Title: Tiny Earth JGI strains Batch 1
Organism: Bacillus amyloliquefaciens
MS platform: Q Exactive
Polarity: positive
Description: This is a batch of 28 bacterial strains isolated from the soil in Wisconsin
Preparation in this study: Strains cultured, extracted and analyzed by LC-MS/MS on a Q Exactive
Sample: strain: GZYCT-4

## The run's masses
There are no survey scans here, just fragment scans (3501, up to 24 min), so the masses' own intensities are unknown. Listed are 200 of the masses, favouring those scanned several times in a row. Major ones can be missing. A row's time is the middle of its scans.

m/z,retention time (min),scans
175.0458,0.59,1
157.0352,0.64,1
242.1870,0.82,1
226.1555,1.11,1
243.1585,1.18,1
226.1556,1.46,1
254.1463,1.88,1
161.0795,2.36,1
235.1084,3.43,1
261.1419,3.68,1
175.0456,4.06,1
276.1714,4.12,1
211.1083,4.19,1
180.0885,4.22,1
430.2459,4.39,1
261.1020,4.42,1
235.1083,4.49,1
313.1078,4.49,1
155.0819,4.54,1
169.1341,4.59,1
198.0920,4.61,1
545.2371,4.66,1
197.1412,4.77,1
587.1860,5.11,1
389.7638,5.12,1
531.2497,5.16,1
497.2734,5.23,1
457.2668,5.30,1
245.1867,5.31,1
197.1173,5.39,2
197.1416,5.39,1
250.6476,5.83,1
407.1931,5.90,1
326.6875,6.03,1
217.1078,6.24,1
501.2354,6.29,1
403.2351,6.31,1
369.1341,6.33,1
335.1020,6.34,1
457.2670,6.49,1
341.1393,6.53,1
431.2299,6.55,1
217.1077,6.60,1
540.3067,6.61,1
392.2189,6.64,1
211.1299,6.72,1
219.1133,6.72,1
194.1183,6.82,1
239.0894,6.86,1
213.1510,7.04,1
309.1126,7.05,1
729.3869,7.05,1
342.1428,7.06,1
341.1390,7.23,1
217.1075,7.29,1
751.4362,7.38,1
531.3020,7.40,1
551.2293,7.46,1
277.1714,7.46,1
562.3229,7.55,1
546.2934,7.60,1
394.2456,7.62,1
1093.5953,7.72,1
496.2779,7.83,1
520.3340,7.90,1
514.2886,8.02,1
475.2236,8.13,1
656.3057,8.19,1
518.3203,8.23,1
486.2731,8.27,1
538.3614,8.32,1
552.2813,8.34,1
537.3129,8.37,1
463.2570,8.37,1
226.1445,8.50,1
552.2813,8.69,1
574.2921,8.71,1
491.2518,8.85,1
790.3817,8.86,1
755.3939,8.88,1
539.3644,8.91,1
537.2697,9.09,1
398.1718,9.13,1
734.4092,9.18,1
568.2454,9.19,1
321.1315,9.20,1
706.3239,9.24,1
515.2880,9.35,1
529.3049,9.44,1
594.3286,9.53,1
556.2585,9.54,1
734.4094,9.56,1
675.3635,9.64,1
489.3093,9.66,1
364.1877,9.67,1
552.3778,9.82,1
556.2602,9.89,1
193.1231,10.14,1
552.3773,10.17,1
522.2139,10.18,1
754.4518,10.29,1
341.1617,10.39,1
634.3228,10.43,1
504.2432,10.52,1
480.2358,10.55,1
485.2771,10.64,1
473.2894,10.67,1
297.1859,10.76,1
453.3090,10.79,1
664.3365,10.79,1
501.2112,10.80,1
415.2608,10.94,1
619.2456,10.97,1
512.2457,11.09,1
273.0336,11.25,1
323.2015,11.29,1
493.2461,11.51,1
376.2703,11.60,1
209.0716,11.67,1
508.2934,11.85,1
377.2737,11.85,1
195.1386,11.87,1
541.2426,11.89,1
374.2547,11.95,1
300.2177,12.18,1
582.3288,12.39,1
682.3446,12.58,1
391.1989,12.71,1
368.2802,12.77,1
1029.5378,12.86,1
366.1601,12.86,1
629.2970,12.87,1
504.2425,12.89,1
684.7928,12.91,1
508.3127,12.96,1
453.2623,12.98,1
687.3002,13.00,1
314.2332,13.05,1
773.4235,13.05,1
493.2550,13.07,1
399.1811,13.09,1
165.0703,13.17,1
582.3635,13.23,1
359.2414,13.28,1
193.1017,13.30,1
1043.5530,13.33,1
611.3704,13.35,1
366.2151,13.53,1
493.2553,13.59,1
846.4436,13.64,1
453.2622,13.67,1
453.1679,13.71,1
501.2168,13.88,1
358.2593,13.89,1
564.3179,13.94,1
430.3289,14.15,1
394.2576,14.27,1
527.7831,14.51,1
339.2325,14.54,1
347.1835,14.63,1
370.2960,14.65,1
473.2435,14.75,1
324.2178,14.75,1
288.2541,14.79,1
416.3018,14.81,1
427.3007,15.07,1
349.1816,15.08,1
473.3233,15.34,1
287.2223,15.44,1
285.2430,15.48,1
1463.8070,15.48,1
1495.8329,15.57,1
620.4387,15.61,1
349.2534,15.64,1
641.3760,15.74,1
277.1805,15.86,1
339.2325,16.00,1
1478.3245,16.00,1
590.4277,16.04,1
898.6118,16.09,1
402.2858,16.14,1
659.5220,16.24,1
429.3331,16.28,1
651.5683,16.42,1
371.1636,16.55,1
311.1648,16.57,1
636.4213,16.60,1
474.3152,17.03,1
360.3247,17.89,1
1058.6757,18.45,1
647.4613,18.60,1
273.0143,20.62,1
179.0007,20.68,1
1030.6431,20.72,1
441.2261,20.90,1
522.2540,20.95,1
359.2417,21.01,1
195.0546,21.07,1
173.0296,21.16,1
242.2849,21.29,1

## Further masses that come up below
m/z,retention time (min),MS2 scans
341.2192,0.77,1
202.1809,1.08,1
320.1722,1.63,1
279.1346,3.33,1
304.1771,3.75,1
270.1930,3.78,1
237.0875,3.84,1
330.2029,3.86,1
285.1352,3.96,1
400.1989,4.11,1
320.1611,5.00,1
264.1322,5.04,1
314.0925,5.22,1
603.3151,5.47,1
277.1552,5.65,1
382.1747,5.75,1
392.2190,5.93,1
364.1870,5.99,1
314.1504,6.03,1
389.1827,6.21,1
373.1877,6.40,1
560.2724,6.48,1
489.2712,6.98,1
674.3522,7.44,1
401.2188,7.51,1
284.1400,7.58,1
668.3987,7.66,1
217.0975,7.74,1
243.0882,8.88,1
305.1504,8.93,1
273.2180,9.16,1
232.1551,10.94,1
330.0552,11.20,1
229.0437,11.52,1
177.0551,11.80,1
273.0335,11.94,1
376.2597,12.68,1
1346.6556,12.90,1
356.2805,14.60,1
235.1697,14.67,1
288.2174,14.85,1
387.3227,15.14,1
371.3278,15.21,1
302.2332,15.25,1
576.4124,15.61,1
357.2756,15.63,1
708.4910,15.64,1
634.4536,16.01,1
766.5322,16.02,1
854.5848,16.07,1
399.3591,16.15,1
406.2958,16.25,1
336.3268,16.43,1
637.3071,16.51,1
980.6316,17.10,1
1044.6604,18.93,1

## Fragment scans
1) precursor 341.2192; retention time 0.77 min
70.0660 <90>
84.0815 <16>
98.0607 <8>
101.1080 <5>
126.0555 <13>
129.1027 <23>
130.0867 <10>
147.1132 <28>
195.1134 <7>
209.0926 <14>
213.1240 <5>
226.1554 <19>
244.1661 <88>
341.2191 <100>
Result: C16H28N4O4, seen as [M+H]+. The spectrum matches prolylprolyllysine, NCCCCC(NC(=O)C1CCCN1C(=O)C1CCCN1)C(=O)O (MSI level 2).
Peak formulas, by exact mass:
341.2191: C16H29N4O4+ (precursor)
244.1661: C11H22N3O3+ (*N1CCCC1C(=O)NC(CCCCN)C(=O)O)
226.1554: C11H20N3O2+
213.1240: C10H17N2O3+
195.1134: C10H15N2O2+ (*C(=O)C1CCCN1C(=O)C1CCCN1)
147.1132: C6H15N2O2+ (*NC(CCCCN)C(=O)O)
130.0867: C6H12NO2+ (*C(CCCCN)C(=O)O)
129.1027: C6H13N2O+
126.0555: C6H8NO2+
101.1080: C5H13N2+
98.0607: C5H8NO+ (*C(=O)C1CCCN1)
84.0815: C5H10N+
70.0660: C4H8N+ pyrrolinium (proline/pyrrolidine immonium)

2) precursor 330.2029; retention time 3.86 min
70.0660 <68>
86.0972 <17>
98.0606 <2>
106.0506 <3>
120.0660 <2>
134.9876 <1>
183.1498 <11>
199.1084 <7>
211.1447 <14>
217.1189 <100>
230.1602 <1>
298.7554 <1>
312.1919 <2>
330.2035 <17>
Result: [M+H]+ of C15H27N3O5; a weak lead is Ile-Pro-Thr, CCC(C)C(N)C(=O)N1CCCC1C(=O)NC(C(=O)O)C(C)O or something close to it. Estimated probability 0.60.
Peak formulas, by exact mass:
330.2035: C15H28N3O5+ (precursor)
217.1189: C9H17N2O4+
211.1447: C11H19N2O2+
199.1084: C9H15N2O3+
183.1498: C10H19N2O+
86.0972: C5H12N+
70.0660: C4H8N+

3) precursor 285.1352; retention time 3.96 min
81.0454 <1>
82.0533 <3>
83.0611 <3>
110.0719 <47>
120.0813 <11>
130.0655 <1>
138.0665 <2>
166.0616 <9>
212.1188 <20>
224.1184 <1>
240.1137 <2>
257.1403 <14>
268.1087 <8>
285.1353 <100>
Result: Likely CYCLO(-HIS-PHE), O=C1NC(Cc2cnc[nH]2)C(=O)NC1Cc1ccccc1 or a close isomer (C15H16N4O2, [M+H]+). Estimated probability 0.71. Class: Carboxylic acids and derivatives.
Peak formulas, by exact mass:
285.1353: C15H17N4O2+ (precursor)
268.1087: C15H14N3O2+ (loss of NH3)
257.1403: C14H17N4O+ (loss of CO)
240.1137: C14H14N3O+ (loss of CH3NO)
212.1188: C13H14N3+ (loss of C2H3NO2)
166.0616: C7H8N3O2+
120.0813: C8H10N+
110.0719: C5H8N3+
83.0611: C4H7N2+

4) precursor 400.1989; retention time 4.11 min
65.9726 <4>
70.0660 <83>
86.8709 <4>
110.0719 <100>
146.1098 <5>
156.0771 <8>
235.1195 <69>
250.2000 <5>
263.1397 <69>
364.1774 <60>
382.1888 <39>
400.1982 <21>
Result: Likely NC(Cc1cnc[nH]1)C(=O)N1CCCC1C(=O)NC(Cc1ccccc1)C(=O)O or a close isomer (C20H25N5O4, [M+H]+). Estimated probability 0.76.
Peak formulas, by exact mass:
400.1982: C20H26N5O4+ (precursor)
382.1888: C20H24N5O3+ (loss of H2O)
364.1774: C20H22N5O2+ (loss of 2 H2O)
263.1397: C14H19N2O3+
235.1195: C11H15N4O2+
156.0771: C6H10N3O2+
110.0719: C5H8N3+
70.0660: C4H8N+

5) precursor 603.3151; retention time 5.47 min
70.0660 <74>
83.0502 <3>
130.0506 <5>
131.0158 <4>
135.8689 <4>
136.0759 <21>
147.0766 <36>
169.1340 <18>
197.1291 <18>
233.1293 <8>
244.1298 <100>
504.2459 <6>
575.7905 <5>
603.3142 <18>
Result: [M+H]+ of C29H42N6O8; a weak lead is CC(C)C(N)C(=O)N1CCCC1C(=O)NC(Cc1ccc(O)cc1)C(=O)N1CCCC1C(=O)NC(CCC(N)=O)C(=O)O or something close to it. Estimated probability 0.53.
Peak formulas, by exact mass:
603.3142: C29H43N6O8+ (precursor)
504.2459: C24H34N5O7+ (loss of C5H9NO)
244.1298: C10H18N3O4+
233.1293: C13H17N2O2+
197.1291: C10H17N2O2+
169.1340: C9H17N2O+
147.0766: C5H11N2O3+
136.0759: C8H10NO+
130.0506: C5H8NO3+
70.0660: C4H8N+

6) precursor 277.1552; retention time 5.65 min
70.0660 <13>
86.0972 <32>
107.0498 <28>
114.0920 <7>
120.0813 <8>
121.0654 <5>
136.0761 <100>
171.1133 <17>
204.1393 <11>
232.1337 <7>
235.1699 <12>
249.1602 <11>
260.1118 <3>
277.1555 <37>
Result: Level 3: C15H20N2O3 | [M+H]+ | Cyclo(Tyr-Leu) or isomer | CC(C)CC1NC(=O)C(Cc2ccc(O)cc2)NC1=O.
Peak formulas, by exact mass:
277.1555: C15H21N2O3+ (precursor)
249.1602: C14H21N2O2+ (loss of CO)
232.1337: C14H18NO2+ (loss of CH3NO)
204.1393: C13H18NO+ (loss of C2H3NO2)
171.1133: C8H15N2O2+
136.0761: C8H10NO+
121.0654: C8H9O+
114.0920: C6H12NO+
107.0498: C7H7O+
86.0972: C5H12N+

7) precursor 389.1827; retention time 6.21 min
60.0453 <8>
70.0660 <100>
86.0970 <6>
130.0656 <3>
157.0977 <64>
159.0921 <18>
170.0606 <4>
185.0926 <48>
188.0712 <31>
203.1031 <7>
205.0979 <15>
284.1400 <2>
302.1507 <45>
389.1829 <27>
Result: [M+H]+ of C19H24N4O5; a weak lead is NC(CO)C(=O)N1CCCC1C(=O)NC(Cc1c[nH]c2ccccc12)C(=O)O or something close to it. Estimated probability 0.57.
Peak formulas, by exact mass:
389.1829: C19H25N4O5+ (precursor)
302.1507: C16H20N3O3+ (loss of C3H5NO2)
205.0979: C11H13N2O2+
203.1031: C8H15N2O4+
188.0712: C11H10NO2+
185.0926: C8H13N2O3+
159.0921: C10H11N2+
157.0977: C7H13N2O2+
86.0970: C5H12N+
70.0660: C4H8N+
60.0453: C2H6NO+

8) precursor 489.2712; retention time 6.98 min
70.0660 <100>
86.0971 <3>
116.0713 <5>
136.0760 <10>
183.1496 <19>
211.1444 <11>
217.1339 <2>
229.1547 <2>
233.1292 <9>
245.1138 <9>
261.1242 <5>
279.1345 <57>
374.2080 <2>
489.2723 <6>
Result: [M+H]+ of C25H36N4O6; a weak lead is CC(C)CC(N)C(=O)N1CCCC1C(=O)NC(Cc1ccc(O)cc1)C(=O)N1CCCC1C(=O)O or something close to it. Estimated probability 0.64.
Peak formulas, by exact mass:
489.2723: C25H37N4O6+ (precursor)
279.1345: C14H19N2O4+
261.1242: C14H17N2O3+
245.1138: C10H17N2O5+
233.1292: C13H17N2O2+
211.1444: C11H19N2O2+
183.1496: C10H19N2O+
136.0760: C8H10NO+
116.0713: C5H10NO2+
70.0660: C4H8N+

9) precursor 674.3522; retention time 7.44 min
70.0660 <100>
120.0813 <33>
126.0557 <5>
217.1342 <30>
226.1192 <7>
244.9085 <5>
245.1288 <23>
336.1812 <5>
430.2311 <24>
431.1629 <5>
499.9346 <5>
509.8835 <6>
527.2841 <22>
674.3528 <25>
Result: [M+H]+ of C32H47N7O9; a weak lead is CC(C)C(NC(=O)C(CO)NC(=O)C(CCC(N)=O)NC(=O)C1CCCN1C(=O)C1CCCN1C(=O)C(N)Cc1ccccc1)C(=O)O or something close to it. Estimated probability 0.66.
Peak formulas, by exact mass:
674.3528: C32H48N7O9+ (precursor)
527.2841: C23H39N6O8+
430.2311: C18H32N5O7+
336.1812: C18H26NO5+
245.1288: C14H17N2O2+
226.1192: C10H16N3O3+
217.1342: C13H17N2O+
126.0557: C6H8NO2+
120.0813: C8H10N+
70.0660: C4H8N+

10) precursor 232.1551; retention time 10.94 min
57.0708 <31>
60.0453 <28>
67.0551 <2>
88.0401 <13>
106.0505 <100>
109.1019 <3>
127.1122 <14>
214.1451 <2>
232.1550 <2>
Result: Ser-C8:0, C11H21NO4, [M+H]+, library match (level 2). SMILES CCCCCCCC(=O)NC(CO)C(=O)O.
Peak formulas, by exact mass:
232.1550: C11H22NO4+ (precursor)
214.1451: C11H20NO3+ (loss of H2O)
127.1122: C8H15O+ (*C(=O)CCCCCCC)
109.1019: C8H13+
106.0505: C3H8NO3+
88.0401: C3H6NO2+
67.0551: C5H7+
60.0453: C2H6NO+
57.0708: C4H9+ (*CCCC)

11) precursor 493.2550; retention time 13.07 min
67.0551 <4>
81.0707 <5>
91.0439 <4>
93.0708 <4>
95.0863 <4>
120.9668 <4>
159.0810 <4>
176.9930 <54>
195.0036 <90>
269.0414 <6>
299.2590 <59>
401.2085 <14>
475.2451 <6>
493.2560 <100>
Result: [M+Na]+ of LPG 15:0, C21H43O9P. Estimated probability 0.92.
Peak formulas, by exact mass:
493.2560: C21H43NaO9P+ (precursor)
475.2451: C21H41NaO8P+ (loss of H2O)
401.2085: C18H35NaO6P+ (loss of C3H8O3)
299.2590: C18H35O3+
269.0414: C6H15NaO8P+
195.0036: C3H9NaO6P+
176.9930: C3H7NaO5P+
159.0810: C11H11O+
95.0863: C7H11+
93.0708: C7H9+
81.0707: C6H9+
67.0551: C5H7+

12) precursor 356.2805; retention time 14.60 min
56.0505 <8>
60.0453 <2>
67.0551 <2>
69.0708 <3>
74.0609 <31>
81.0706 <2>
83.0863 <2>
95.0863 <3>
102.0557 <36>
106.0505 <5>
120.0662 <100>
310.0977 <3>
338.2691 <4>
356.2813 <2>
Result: [M+H]+ of FA 16:1 amide of threonine, C20H37NO4; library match, given at the level the spectrum supports.
Peak formulas, by exact mass:
356.2813: C20H38NO4+ (precursor)
120.0662: C4H10NO3+
106.0505: C3H8NO3+
102.0557: C4H8NO2+
95.0863: C7H11+
83.0863: C6H11+
81.0706: C6H9+
74.0609: C3H8NO+
69.0708: C5H9+
67.0551: C5H7+
60.0453: C2H6NO+
56.0505: C3H6N+

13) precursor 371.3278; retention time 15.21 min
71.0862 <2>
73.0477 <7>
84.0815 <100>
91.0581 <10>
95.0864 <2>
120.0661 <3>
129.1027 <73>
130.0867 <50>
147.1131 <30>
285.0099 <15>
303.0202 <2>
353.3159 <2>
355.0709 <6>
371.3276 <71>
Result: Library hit: CCCCCCCCCCCCCCC(=O)NC(CCCCN)C(=O)O; C21H42N2O3; [M+H]+. Chain, branch and double-bond positions are not determined.
Peak formulas, by exact mass:
371.3276: C21H43N2O3+ (precursor)
147.1131: C6H15N2O2+
130.0867: C6H12NO2+
129.1027: C6H13N2O+
95.0864: C7H11+
84.0815: C5H10N+

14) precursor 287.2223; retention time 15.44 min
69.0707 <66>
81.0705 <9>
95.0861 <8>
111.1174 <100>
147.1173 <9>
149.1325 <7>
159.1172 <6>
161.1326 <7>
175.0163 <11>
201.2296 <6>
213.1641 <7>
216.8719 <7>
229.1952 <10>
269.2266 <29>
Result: [M+H]+ of C16H30O4; a weak lead is 2,2,4-Trimethyl-1,3-pentadienol diisobutyrate, CC(C)C(=O)OCC(C)(C)C(OC(=O)C(C)C)C(C)C or something close to it. This scan alone may not settle the call. Estimated probability 0.56.
Chance of each structure for C16H30O4 [M+H]+:
2,2,4-Trimethyl-1,3-pentadienol diisobutyrate, CC(C)C(=O)OCC(C)(C)C(OC(=O)C(C)C)C(C)C (0.42)
CCCC(=O)OC(C(C)C)C(C)(C)COC(=O)C(C)C (0.04)
[2,2,4-trimethyl-3-(2-methylpropanoyloxy)pentyl] butanoate, CCCC(=O)OCC(C)(C)C(OC(=O)C(C)C)C(C)C (0.03)
none of these (0.51)
Peak formulas, by exact mass:
149.1325: C11H17+
147.1173: C11H15+
111.1174: C8H15+
95.0861: C7H11+
81.0705: C6H9+
69.0707: C5H9+

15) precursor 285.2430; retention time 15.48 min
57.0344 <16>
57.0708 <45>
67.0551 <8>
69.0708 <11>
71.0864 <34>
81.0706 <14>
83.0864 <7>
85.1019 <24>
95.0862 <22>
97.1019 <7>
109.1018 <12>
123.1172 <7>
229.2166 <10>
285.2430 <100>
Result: A weak lead: MG 14:0, C17H34O4, [M+H-H2O]+. Estimated probability 0.66.
Peak formulas, by exact mass:
285.2430: C17H33O3+ (precursor)
229.2166: C14H29O2+ (loss of C3H4O)
123.1172: C9H15+
109.1018: C8H13+
97.1019: C7H13+
95.0862: C7H11+
85.1019: C6H13+
83.0864: C6H11+
81.0706: C6H9+
71.0864: C5H11+
69.0708: C5H9+
67.0551: C5H7+
57.0708: C4H9+
57.0344: C3H5O+

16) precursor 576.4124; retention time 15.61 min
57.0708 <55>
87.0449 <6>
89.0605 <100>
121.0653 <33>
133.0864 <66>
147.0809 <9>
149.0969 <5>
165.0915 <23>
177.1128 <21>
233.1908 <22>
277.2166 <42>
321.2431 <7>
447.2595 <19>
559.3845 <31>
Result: [M+NH4]+ of C30H54O9; best candidate, uncertain: Anapoe-X-114, CC(C)(C)CC(C)(C)c1ccc(OCCOCCOCCOCCOCCOCCOCCOCCO)cc1. Estimated probability 0.53.
Chance of each structure for C30H54O9 [M+NH4]+:
Anapoe-X-114, CC(C)(C)CC(C)(C)c1ccc(OCCOCCOCCOCCOCCOCCOCCOCCO)cc1 (0.53)
CCCCCCCCc1ccc(OCCOCCOCCOCCOCCOCCOCCOCCO)cc1 (0.11)
none of these (0.36)
Peak formulas, by exact mass:
447.2595: C22H39O9+
277.2166: C18H29O2+
233.1908: C16H25O+
177.1128: C8H17O4+
165.0915: C10H13O2+
149.0969: C10H13O+
147.0809: C10H11O+
133.0864: C6H13O3+
121.0653: C8H9O+
89.0605: C4H9O2+
87.0449: C4H7O2+
57.0708: C4H9+

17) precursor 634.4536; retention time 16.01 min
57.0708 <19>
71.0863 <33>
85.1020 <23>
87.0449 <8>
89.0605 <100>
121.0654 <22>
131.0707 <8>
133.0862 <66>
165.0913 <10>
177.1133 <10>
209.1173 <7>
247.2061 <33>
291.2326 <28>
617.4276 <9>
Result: Nonoxynol-9, C33H60O10, [M+NH4]+, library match (level 2). SMILES CCCCCCCCCc1ccc(OCCOCCOCCOCCOCCOCCOCCOCCOCCO)cc1.
Peak formulas, by exact mass:
617.4276: C33H61O10+ (loss of NH3)
291.2326: C19H31O2+ (*CCOCCOc1ccc(CCCCCCCCC)cc1)
247.2061: C17H27O+ (*CCOc1ccc(CCCCCCCCC)cc1)
209.1173: C12H17O3+
177.1133: C8H17O4+ (*CCOCCOCCOCCO)
165.0913: C10H13O2+
133.0862: C6H13O3+ (*CCOCCOCCO)
131.0707: C6H11O3+
121.0654: C8H9O+
89.0605: C4H9O2+ (*CCOCCO)
87.0449: C4H7O2+
85.1020: C6H13+ (*CCCCCC)
71.0863: C5H11+ (*CCCCC)
57.0708: C4H9+ (*CCCC)

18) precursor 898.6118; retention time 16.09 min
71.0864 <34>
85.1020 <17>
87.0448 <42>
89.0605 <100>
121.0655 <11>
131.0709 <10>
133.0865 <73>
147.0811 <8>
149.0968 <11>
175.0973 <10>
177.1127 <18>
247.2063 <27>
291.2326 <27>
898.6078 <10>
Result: [M+NH4]+ of C45H84O16; a weak lead is CCCCCCCCCc1ccc(OCCOCCOCCOCCOCCOCCOCCOCCOCCOCCOCCOCCOCCOCCOCCO)cc1 or something close to it. Estimated probability 0.52.
Chance of each structure for C45H84O16 [M+NH4]+:
CCCCCCCCCc1ccc(OCCOCCOCCOCCOCCOCCOCCOCCOCCOCCOCCOCCOCCOCCOCCO)cc1 (0.39)
CCC(C)CCC(CC)c1ccc(OCCOCCOCCOCCOCCOCCOCCOCCOCCOCCOCCOCCOCCOCCOCCO)cc1 (0.04)
none of these (0.57)
Peak formulas, by exact mass:
898.6078: C45H88NO16+ (precursor)
291.2326: C19H31O2+
247.2063: C17H27O+
177.1127: C8H17O4+
175.0973: C8H15O4+
149.0968: C10H13O+
147.0811: C10H11O+
133.0865: C6H13O3+
131.0709: C6H11O3+
121.0655: C8H9O+
89.0605: C4H9O2+
87.0448: C4H7O2+
85.1020: C6H13+
71.0864: C5H11+

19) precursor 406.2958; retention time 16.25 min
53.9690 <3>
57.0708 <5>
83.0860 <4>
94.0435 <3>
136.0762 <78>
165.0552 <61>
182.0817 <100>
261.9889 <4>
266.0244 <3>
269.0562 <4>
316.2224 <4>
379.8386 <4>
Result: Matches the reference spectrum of Tyr-C15:0. Formula C24H39NO4, ion [M+H]+, structure CCCCCCCCCCCCCCC(=O)NC(Cc1ccc(O)cc1)C(=O)O. Chain, branch and double-bond positions are not determined.
Peak formulas, by exact mass:
182.0817: C9H12NO3+
165.0552: C9H9O3+
136.0762: C8H10NO+
83.0860: C6H11+
57.0708: C4H9+

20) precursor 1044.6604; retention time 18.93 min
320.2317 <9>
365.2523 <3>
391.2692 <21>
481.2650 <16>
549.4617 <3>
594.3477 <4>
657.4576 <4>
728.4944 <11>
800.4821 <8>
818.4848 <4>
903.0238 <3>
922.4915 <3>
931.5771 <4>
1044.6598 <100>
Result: Likely Surfactin B, CC(C)CCCCCCCCC1CC(=O)NC(CCC(=O)O)C(=O)NC(CC(C)C)C(=O)NC(CC(C)C)C(=O)NC(C(C)C)C(=O)NC(CC(=O)O)C(=O)NC(CC(C)C)C(=O)NC(CC(C)C)C(=O)O1 or a close isomer (C52H91N7O13, [M+Na]+). Estimated probability 0.75.
Chance of each structure for C52H91N7O13 [M+Na]+:
Surfactin B, CC(C)CCCCCCCCC1CC(=O)NC(CCC(=O)O)C(=O)NC(CC(C)C)C(=O)NC(CC(C)C)C(=O)NC(C(C)C)C(=O)NC(CC(=O)O)C(=O)NC(CC(C)C)C(=O)NC(CC(C)C)C(=O)O1 (0.20)
CCC(C)CCCCCCCC1CC(=O)NC(CCC(=O)O)C(=O)NC(CC(C)C)C(=O)NC(CC(C)C)C(=O)NC(C(C)C)C(=O)NC(CC(=O)O)C(=O)NC(CC(C)C)C(=O)NC(CC(C)C)C(=O)O1 (0.04)
none of these (0.76)
Peak formulas, by exact mass:
1044.6598: C52H91N7NaO13+ (precursor)
391.2692: C19H36N4NaO3+
365.2523: C14H33N6O5+
320.2317: C16H31N3NaO2+

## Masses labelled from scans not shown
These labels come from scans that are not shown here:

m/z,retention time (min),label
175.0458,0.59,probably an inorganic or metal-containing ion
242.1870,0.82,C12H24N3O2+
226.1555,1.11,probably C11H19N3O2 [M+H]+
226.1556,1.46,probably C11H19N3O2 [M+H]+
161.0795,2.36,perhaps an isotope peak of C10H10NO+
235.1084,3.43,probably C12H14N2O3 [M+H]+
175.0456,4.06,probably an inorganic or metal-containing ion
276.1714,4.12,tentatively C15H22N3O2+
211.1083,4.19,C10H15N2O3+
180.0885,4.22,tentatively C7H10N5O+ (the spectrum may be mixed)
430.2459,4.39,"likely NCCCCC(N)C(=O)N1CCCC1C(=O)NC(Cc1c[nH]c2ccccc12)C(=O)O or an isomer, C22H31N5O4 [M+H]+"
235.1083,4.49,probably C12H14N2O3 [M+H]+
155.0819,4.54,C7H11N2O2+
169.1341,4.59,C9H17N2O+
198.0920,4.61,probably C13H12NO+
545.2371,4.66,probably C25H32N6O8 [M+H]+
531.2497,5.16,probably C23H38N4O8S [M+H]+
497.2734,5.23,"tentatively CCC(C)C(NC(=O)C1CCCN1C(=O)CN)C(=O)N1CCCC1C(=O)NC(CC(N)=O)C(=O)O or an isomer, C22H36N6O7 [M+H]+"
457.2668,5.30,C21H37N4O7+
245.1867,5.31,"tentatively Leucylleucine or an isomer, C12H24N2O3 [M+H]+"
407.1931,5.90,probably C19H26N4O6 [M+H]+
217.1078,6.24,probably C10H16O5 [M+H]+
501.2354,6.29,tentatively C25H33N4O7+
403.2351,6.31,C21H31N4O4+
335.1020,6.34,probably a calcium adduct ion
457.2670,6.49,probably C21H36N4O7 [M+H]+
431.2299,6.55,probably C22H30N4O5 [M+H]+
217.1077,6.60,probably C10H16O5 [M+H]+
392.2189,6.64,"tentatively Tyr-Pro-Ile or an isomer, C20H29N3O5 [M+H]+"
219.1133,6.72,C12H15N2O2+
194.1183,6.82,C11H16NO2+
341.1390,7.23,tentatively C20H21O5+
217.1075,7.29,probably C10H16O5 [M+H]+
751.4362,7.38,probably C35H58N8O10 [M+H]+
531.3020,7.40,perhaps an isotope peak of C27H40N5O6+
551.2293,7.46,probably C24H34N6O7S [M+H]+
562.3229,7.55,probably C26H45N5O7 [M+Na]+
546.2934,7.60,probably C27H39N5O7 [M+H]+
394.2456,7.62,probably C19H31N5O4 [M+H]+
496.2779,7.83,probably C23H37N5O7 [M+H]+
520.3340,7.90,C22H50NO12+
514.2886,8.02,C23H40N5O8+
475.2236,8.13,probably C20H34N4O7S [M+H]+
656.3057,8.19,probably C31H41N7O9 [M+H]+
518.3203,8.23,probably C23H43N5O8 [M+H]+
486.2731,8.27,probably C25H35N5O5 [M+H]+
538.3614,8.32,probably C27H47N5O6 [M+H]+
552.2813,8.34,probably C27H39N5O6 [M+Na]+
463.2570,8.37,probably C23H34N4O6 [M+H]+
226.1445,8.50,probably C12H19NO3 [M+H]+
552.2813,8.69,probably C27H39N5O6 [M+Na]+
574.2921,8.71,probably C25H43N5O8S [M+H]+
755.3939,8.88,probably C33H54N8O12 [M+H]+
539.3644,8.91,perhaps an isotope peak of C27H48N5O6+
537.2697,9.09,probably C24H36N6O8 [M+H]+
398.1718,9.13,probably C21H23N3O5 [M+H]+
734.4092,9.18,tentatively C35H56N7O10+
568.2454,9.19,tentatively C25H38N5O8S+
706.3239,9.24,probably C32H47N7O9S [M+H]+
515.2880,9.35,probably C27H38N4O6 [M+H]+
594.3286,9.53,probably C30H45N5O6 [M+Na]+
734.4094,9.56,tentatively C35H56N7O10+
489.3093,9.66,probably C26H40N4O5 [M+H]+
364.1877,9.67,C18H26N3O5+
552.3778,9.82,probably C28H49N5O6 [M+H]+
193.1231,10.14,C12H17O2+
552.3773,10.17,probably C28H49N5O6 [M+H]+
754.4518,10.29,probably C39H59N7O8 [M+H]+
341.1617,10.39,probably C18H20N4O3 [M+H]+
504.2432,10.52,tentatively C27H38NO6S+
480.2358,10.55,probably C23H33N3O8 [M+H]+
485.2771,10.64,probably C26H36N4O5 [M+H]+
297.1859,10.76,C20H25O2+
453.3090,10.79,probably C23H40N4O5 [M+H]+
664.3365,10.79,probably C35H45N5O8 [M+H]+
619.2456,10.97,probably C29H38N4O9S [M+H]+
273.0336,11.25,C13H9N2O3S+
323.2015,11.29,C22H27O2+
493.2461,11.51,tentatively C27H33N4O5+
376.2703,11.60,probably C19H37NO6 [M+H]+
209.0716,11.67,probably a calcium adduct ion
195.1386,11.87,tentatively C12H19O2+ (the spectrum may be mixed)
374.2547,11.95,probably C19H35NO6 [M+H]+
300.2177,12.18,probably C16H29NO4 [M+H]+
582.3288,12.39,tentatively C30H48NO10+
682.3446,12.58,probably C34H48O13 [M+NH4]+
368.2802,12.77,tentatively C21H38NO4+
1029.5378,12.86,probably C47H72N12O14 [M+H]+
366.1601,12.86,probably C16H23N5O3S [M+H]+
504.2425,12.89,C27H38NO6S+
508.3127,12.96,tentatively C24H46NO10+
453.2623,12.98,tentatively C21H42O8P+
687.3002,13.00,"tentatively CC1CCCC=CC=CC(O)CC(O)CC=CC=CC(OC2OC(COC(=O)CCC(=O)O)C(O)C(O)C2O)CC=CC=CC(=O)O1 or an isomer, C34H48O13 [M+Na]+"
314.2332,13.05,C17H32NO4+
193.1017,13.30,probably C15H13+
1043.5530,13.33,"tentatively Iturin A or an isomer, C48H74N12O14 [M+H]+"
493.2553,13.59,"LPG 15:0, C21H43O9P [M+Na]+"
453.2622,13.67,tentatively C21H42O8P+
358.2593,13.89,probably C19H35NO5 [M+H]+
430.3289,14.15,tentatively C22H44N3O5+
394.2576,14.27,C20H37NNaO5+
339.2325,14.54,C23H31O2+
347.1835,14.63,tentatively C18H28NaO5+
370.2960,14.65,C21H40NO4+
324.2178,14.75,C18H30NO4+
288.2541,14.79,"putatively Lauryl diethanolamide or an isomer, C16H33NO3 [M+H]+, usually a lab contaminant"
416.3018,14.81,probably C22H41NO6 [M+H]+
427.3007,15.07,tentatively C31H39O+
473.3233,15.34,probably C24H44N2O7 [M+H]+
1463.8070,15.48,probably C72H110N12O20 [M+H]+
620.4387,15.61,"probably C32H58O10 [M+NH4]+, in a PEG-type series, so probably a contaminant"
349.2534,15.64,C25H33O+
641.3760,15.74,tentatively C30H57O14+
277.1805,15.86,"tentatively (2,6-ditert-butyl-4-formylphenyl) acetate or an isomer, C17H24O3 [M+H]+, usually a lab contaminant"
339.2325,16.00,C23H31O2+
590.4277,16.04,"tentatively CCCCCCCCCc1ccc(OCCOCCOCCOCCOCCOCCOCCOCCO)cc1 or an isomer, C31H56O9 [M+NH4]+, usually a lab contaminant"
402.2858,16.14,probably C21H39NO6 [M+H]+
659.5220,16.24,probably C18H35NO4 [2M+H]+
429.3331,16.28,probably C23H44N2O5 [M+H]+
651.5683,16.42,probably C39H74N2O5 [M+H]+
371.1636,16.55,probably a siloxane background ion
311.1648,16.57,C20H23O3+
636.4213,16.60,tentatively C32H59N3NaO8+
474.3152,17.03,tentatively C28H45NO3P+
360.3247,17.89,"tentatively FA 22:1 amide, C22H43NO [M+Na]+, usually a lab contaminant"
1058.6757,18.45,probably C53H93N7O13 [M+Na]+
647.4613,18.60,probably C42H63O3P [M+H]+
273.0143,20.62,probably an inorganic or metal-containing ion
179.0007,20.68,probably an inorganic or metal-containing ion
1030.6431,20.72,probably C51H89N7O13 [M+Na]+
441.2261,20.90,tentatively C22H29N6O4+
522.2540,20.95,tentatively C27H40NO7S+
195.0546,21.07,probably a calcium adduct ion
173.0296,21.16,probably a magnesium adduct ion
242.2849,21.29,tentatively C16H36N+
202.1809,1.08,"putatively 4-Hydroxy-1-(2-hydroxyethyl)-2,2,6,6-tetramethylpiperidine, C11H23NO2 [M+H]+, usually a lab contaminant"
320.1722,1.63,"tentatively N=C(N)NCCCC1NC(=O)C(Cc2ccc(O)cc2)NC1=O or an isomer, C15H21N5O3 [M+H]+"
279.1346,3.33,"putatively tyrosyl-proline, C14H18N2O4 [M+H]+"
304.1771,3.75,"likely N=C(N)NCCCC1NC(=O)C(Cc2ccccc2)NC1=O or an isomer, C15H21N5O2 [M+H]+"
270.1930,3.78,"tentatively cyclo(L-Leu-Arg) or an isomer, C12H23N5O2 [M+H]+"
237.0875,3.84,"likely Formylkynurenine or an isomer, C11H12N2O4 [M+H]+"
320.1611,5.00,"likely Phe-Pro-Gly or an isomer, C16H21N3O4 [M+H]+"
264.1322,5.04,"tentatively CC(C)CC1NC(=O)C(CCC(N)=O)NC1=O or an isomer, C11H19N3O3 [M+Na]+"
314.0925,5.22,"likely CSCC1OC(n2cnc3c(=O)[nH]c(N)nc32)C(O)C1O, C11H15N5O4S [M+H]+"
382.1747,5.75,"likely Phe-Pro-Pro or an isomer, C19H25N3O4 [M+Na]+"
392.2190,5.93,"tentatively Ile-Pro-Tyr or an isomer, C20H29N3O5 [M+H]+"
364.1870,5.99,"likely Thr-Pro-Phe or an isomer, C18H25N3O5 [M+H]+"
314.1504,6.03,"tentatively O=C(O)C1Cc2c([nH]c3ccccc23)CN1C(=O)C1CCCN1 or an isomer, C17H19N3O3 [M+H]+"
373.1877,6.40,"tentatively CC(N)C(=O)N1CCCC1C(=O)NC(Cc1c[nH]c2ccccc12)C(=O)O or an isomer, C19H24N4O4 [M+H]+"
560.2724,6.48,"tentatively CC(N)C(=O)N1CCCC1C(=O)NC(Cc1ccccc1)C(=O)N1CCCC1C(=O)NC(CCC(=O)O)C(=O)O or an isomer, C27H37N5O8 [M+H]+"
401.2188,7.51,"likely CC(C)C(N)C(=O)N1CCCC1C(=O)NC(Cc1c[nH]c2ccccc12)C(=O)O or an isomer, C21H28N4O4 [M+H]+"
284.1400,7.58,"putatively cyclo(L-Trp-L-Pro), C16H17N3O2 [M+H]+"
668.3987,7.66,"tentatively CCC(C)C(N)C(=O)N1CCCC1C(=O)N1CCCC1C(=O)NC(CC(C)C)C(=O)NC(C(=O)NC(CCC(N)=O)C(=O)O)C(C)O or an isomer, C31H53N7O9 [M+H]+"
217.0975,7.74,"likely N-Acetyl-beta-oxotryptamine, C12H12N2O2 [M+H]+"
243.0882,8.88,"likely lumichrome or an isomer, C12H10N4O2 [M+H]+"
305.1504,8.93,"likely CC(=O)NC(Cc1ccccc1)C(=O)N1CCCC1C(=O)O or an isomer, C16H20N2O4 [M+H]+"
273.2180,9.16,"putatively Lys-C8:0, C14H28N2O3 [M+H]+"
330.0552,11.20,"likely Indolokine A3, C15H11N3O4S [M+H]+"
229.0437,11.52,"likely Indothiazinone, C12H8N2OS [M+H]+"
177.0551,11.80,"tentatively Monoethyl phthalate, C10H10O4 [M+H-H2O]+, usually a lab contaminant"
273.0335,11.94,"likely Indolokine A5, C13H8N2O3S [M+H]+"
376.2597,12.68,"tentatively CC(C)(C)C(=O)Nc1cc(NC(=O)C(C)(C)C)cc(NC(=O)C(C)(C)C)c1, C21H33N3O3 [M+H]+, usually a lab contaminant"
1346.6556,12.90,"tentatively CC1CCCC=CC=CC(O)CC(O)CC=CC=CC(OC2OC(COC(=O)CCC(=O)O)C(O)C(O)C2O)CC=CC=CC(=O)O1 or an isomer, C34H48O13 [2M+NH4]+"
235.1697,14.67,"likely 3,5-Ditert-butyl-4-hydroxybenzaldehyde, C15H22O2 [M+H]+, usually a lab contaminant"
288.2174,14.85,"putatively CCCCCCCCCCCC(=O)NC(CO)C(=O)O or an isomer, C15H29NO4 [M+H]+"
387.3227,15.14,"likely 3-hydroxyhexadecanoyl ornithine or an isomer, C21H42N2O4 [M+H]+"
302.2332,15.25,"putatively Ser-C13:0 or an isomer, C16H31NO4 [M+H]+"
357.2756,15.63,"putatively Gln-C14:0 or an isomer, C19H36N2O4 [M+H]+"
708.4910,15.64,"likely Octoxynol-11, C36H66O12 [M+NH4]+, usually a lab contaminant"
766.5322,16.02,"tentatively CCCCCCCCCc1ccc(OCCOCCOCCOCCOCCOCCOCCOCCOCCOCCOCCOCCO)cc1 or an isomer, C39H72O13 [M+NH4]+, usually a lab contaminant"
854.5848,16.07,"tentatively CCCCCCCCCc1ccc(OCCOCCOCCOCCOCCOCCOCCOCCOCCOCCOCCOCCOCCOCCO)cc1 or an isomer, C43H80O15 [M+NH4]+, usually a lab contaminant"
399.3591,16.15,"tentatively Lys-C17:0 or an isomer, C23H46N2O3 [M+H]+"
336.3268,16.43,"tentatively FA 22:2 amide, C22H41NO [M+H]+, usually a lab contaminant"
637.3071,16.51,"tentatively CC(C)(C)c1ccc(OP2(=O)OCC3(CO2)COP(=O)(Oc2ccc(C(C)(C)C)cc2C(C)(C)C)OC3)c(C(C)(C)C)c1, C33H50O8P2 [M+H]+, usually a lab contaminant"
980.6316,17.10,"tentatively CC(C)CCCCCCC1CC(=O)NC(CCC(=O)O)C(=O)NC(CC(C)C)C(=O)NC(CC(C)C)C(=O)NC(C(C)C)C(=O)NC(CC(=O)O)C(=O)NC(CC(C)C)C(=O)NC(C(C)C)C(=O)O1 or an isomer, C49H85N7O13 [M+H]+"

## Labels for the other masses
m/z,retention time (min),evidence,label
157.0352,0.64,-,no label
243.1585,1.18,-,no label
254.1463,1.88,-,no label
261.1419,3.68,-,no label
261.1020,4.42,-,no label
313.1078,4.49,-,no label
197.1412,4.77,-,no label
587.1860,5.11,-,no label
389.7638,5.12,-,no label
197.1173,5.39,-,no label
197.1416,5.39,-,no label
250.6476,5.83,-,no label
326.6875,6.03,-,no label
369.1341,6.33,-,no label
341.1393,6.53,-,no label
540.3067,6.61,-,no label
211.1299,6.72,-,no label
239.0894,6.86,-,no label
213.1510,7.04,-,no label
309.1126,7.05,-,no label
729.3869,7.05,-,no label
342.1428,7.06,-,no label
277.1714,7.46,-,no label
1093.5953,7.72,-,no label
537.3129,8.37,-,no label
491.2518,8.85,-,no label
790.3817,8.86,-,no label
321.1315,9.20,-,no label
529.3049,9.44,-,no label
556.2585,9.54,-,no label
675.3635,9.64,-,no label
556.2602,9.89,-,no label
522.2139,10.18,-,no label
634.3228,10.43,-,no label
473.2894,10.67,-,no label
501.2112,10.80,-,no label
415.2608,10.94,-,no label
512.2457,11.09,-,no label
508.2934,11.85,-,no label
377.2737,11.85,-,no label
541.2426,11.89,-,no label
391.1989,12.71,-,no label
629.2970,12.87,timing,probably [M+H-2H2O]+ of the molecule that gives 1346.6556 (C34H48O13)
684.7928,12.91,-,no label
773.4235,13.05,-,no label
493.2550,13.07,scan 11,"LPG 15:0, C21H43O9P [M+Na]+"
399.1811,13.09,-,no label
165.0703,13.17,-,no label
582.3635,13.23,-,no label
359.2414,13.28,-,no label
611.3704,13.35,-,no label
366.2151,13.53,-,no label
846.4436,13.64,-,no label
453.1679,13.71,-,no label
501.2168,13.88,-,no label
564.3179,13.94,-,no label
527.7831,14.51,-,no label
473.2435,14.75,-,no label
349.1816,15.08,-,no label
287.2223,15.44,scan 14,"tentatively 2,2,4-Trimethyl-1,3-pentadienol diisobutyrate or an isomer, C16H30O4 [M+H]+, usually a lab contaminant"
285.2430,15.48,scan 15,"tentatively MG 14:0, C17H34O4 [M+H-H2O]+"
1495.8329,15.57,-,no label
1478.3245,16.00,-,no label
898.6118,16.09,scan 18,"tentatively CCCCCCCCCc1ccc(OCCOCCOCCOCCOCCOCCOCCOCCOCCOCCOCCOCCOCCOCCOCCO)cc1 or an isomer, C45H84O16 [M+NH4]+, usually a lab contaminant"
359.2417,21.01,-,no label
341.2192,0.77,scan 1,"putatively prolylprolyllysine, C16H28N4O4 [M+H]+"
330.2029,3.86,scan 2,"tentatively Ile-Pro-Thr or an isomer, C15H27N3O5 [M+H]+"
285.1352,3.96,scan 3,"likely CYCLO(-HIS-PHE) or an isomer, C15H16N4O2 [M+H]+"
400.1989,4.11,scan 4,"likely NC(Cc1cnc[nH]1)C(=O)N1CCCC1C(=O)NC(Cc1ccccc1)C(=O)O or an isomer, C20H25N5O4 [M+H]+"
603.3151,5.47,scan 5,"tentatively CC(C)C(N)C(=O)N1CCCC1C(=O)NC(Cc1ccc(O)cc1)C(=O)N1CCCC1C(=O)NC(CCC(N)=O)C(=O)O or an isomer, C29H42N6O8 [M+H]+"
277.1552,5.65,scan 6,"tentatively Cyclo(Tyr-Leu) or an isomer, C15H20N2O3 [M+H]+"
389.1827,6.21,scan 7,"tentatively NC(CO)C(=O)N1CCCC1C(=O)NC(Cc1c[nH]c2ccccc12)C(=O)O or an isomer, C19H24N4O5 [M+H]+"
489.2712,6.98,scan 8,"tentatively CC(C)CC(N)C(=O)N1CCCC1C(=O)NC(Cc1ccc(O)cc1)C(=O)N1CCCC1C(=O)O or an isomer, C25H36N4O6 [M+H]+"
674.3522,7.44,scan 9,"tentatively CC(C)C(NC(=O)C(CO)NC(=O)C(CCC(N)=O)NC(=O)C1CCCN1C(=O)C1CCCN1C(=O)C(N)Cc1ccccc1)C(=O)O or an isomer, C32H47N7O9 [M+H]+"
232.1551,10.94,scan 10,"putatively Ser-C8:0, C11H21NO4 [M+H]+"
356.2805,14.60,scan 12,"putatively FA 16:1 amide of threonine, C20H37NO4 [M+H]+"
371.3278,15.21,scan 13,"putatively CCCCCCCCCCCCCCC(=O)NC(CCCCN)C(=O)O or an isomer, C21H42N2O3 [M+H]+"
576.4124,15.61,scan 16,"tentatively Anapoe-X-114, C30H54O9 [M+NH4]+, usually a lab contaminant"
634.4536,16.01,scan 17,"putatively Nonoxynol-9, C33H60O10 [M+NH4]+, usually a lab contaminant"
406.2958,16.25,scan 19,"putatively Tyr-C15:0 or an isomer, C24H39NO4 [M+H]+"
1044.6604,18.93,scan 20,"likely Surfactin B or an isomer, C52H91N7O13 [M+Na]+"

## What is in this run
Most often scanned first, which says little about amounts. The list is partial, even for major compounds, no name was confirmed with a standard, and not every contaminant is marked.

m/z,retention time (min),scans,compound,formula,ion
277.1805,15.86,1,"tentatively (2,6-ditert-butyl-4-formylphenyl) acetate or an isomer, usually a lab contaminant",C17H24O3,[M+H]+
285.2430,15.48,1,tentatively MG 14:0,C17H34O4,[M+H-H2O]+
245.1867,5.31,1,tentatively Leucylleucine or an isomer,C12H24N2O3,[M+H]+
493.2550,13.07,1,LPG 15:0,C21H43O9P,[M+Na]+
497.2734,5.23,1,tentatively CCC(C)C(NC(=O)C1CCCN1C(=O)CN)C(=O)N1CCCC1C(=O)NC(CC(N)=O)C(=O)O or an isomer,C22H36N6O7,[M+H]+
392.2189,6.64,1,tentatively Tyr-Pro-Ile or an isomer,C20H29N3O5,[M+H]+
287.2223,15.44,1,"tentatively 2,2,4-Trimethyl-1,3-pentadienol diisobutyrate or an isomer, usually a lab contaminant",C16H30O4,[M+H]+
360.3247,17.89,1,"tentatively FA 22:1 amide, usually a lab contaminant",C22H43NO,[M+Na]+
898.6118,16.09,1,"tentatively CCCCCCCCCc1ccc(OCCOCCOCCOCCOCCOCCOCCOCCOCCOCCOCCOCCOCCOCCOCCO)cc1 or an isomer, usually a lab contaminant",C45H84O16,[M+NH4]+
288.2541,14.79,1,"putatively Lauryl diethanolamide or an isomer, usually a lab contaminant",C16H33NO3,[M+H]+
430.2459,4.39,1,likely NCCCCC(N)C(=O)N1CCCC1C(=O)NC(Cc1c[nH]c2ccccc12)C(=O)O or an isomer,C22H31N5O4,[M+H]+
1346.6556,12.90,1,tentatively CC1CCCC=CC=CC(O)CC(O)CC=CC=CC(OC2OC(COC(=O)CCC(=O)O)C(O)C(O)C2O)CC=CC=CC(=O)O1 or an isomer,C34H48O13,[2M+NH4]+
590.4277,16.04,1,"tentatively CCCCCCCCCc1ccc(OCCOCCOCCOCCOCCOCCOCCOCCO)cc1 or an isomer, usually a lab contaminant",C31H56O9,[M+NH4]+
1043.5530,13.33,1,tentatively Iturin A or an isomer,C48H74N12O14,[M+H]+
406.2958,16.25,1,putatively Tyr-C15:0 or an isomer,C24H39NO4,[M+H]+
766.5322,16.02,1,"tentatively CCCCCCCCCc1ccc(OCCOCCOCCOCCOCCOCCOCCOCCOCCOCCOCCOCCO)cc1 or an isomer, usually a lab contaminant",C39H72O13,[M+NH4]+
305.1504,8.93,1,likely CC(=O)NC(Cc1ccccc1)C(=O)N1CCCC1C(=O)O or an isomer,C16H20N2O4,[M+H]+
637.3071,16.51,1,"tentatively CC(C)(C)c1ccc(OP2(=O)OCC3(CO2)COP(=O)(Oc2ccc(C(C)(C)C)cc2C(C)(C)C)OC3)c(C(C)(C)C)c1, usually a lab contaminant",C33H50O8P2,[M+H]+
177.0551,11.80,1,"tentatively Monoethyl phthalate, usually a lab contaminant",C10H10O4,[M+H-H2O]+
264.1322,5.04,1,tentatively CC(C)CC1NC(=O)C(CCC(N)=O)NC1=O or an isomer,C11H19N3O3,[M+Na]+
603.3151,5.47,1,tentatively CC(C)C(N)C(=O)N1CCCC1C(=O)NC(Cc1ccc(O)cc1)C(=O)N1CCCC1C(=O)NC(CCC(N)=O)C(=O)O or an isomer,C29H42N6O8,[M+H]+
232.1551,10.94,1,putatively Ser-C8:0,C11H21NO4,[M+H]+
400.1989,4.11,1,likely NC(Cc1cnc[nH]1)C(=O)N1CCCC1C(=O)NC(Cc1ccccc1)C(=O)O or an isomer,C20H25N5O4,[M+H]+
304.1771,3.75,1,likely N=C(N)NCCCC1NC(=O)C(Cc2ccccc2)NC1=O or an isomer,C15H21N5O2,[M+H]+
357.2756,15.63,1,putatively Gln-C14:0 or an isomer,C19H36N2O4,[M+H]+
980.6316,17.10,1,tentatively CC(C)CCCCCCC1CC(=O)NC(CCC(=O)O)C(=O)NC(CC(C)C)C(=O)NC(CC(C)C)C(=O)NC(C(C)C)C(=O)NC(CC(=O)O)C(=O)NC(CC(C)C)C(=O)NC(C(C)C)C(=O)O1 or an isomer,C49H85N7O13,[M+H]+
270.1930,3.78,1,tentatively cyclo(L-Leu-Arg) or an isomer,C12H23N5O2,[M+H]+
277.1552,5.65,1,tentatively Cyclo(Tyr-Leu) or an isomer,C15H20N2O3,[M+H]+
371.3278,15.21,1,putatively CCCCCCCCCCCCCCC(=O)NC(CCCCN)C(=O)O or an isomer,C21H42N2O3,[M+H]+
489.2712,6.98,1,tentatively CC(C)CC(N)C(=O)N1CCCC1C(=O)NC(Cc1ccc(O)cc1)C(=O)N1CCCC1C(=O)O or an isomer,C25H36N4O6,[M+H]+
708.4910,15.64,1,"likely Octoxynol-11, usually a lab contaminant",C36H66O12,[M+NH4]+
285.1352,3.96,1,likely CYCLO(-HIS-PHE) or an isomer,C15H16N4O2,[M+H]+
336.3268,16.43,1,"tentatively FA 22:2 amide, usually a lab contaminant",C22H41NO,[M+H]+
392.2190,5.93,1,tentatively Ile-Pro-Tyr or an isomer,C20H29N3O5,[M+H]+
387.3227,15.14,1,likely 3-hydroxyhexadecanoyl ornithine or an isomer,C21H42N2O4,[M+H]+
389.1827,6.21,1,tentatively NC(CO)C(=O)N1CCCC1C(=O)NC(Cc1c[nH]c2ccccc12)C(=O)O or an isomer,C19H24N4O5,[M+H]+
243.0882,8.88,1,likely lumichrome or an isomer,C12H10N4O2,[M+H]+
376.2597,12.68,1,"tentatively CC(C)(C)C(=O)Nc1cc(NC(=O)C(C)(C)C)cc(NC(=O)C(C)(C)C)c1, usually a lab contaminant",C21H33N3O3,[M+H]+
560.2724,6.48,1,tentatively CC(N)C(=O)N1CCCC1C(=O)NC(Cc1ccccc1)C(=O)N1CCCC1C(=O)NC(CCC(=O)O)C(=O)O or an isomer,C27H37N5O8,[M+H]+
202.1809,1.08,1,"putatively 4-Hydroxy-1-(2-hydroxyethyl)-2,2,6,6-tetramethylpiperidine, usually a lab contaminant",C11H23NO2,[M+H]+
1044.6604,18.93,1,likely Surfactin B or an isomer,C52H91N7O13,[M+Na]+
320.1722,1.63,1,tentatively N=C(N)NCCCC1NC(=O)C(Cc2ccc(O)cc2)NC1=O or an isomer,C15H21N5O3,[M+H]+
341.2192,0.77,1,putatively prolylprolyllysine,C16H28N4O4,[M+H]+
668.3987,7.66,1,tentatively CCC(C)C(N)C(=O)N1CCCC1C(=O)N1CCCC1C(=O)NC(CC(C)C)C(=O)NC(C(=O)NC(CCC(N)=O)C(=O)O)C(C)O or an isomer,C31H53N7O9,[M+H]+
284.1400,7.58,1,putatively cyclo(L-Trp-L-Pro),C16H17N3O2,[M+H]+
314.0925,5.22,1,likely CSCC1OC(n2cnc3c(=O)[nH]c(N)nc32)C(O)C1O,C11H15N5O4S,[M+H]+
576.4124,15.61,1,"tentatively Anapoe-X-114, usually a lab contaminant",C30H54O9,[M+NH4]+
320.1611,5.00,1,likely Phe-Pro-Gly or an isomer,C16H21N3O4,[M+H]+
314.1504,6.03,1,tentatively O=C(O)C1Cc2c([nH]c3ccccc23)CN1C(=O)C1CCCN1 or an isomer,C17H19N3O3,[M+H]+
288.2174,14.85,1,putatively CCCCCCCCCCCC(=O)NC(CO)C(=O)O or an isomer,C15H29NO4,[M+H]+
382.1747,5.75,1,likely Phe-Pro-Pro or an isomer,C19H25N3O4,[M+Na]+
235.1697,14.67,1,"likely 3,5-Ditert-butyl-4-hydroxybenzaldehyde, usually a lab contaminant",C15H22O2,[M+H]+
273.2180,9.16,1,putatively Lys-C8:0,C14H28N2O3,[M+H]+
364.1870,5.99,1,likely Thr-Pro-Phe or an isomer,C18H25N3O5,[M+H]+
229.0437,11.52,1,likely Indothiazinone,C12H8N2OS,[M+H]+
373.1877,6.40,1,tentatively CC(N)C(=O)N1CCCC1C(=O)NC(Cc1c[nH]c2ccccc12)C(=O)O or an isomer,C19H24N4O4,[M+H]+
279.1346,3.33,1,putatively tyrosyl-proline,C14H18N2O4,[M+H]+
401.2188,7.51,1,likely CC(C)C(N)C(=O)N1CCCC1C(=O)NC(Cc1c[nH]c2ccccc12)C(=O)O or an isomer,C21H28N4O4,[M+H]+
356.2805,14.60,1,putatively FA 16:1 amide of threonine,C20H37NO4,[M+H]+
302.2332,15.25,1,putatively Ser-C13:0 or an isomer,C16H31NO4,[M+H]+
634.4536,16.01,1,"putatively Nonoxynol-9, usually a lab contaminant",C33H60O10,[M+NH4]+
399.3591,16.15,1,tentatively Lys-C17:0 or an isomer,C23H46N2O3,[M+H]+
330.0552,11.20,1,likely Indolokine A3,C15H11N3O4S,[M+H]+
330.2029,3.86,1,tentatively Ile-Pro-Thr or an isomer,C15H27N3O5,[M+H]+
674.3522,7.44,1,tentatively CC(C)C(NC(=O)C(CO)NC(=O)C(CCC(N)=O)NC(=O)C1CCCN1C(=O)C1CCCN1C(=O)C(N)Cc1ccccc1)C(=O)O or an isomer,C32H47N7O9,[M+H]+
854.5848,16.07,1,"tentatively CCCCCCCCCc1ccc(OCCOCCOCCOCCOCCOCCOCCOCCOCCOCCOCCOCCOCCOCCO)cc1 or an isomer, usually a lab contaminant",C43H80O15,[M+NH4]+
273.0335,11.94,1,likely Indolokine A5,C13H8N2O3S,[M+H]+
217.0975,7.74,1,likely N-Acetyl-beta-oxotryptamine,C12H12N2O2,[M+H]+
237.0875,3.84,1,likely Formylkynurenine or an isomer,C11H12N2O4,[M+H]+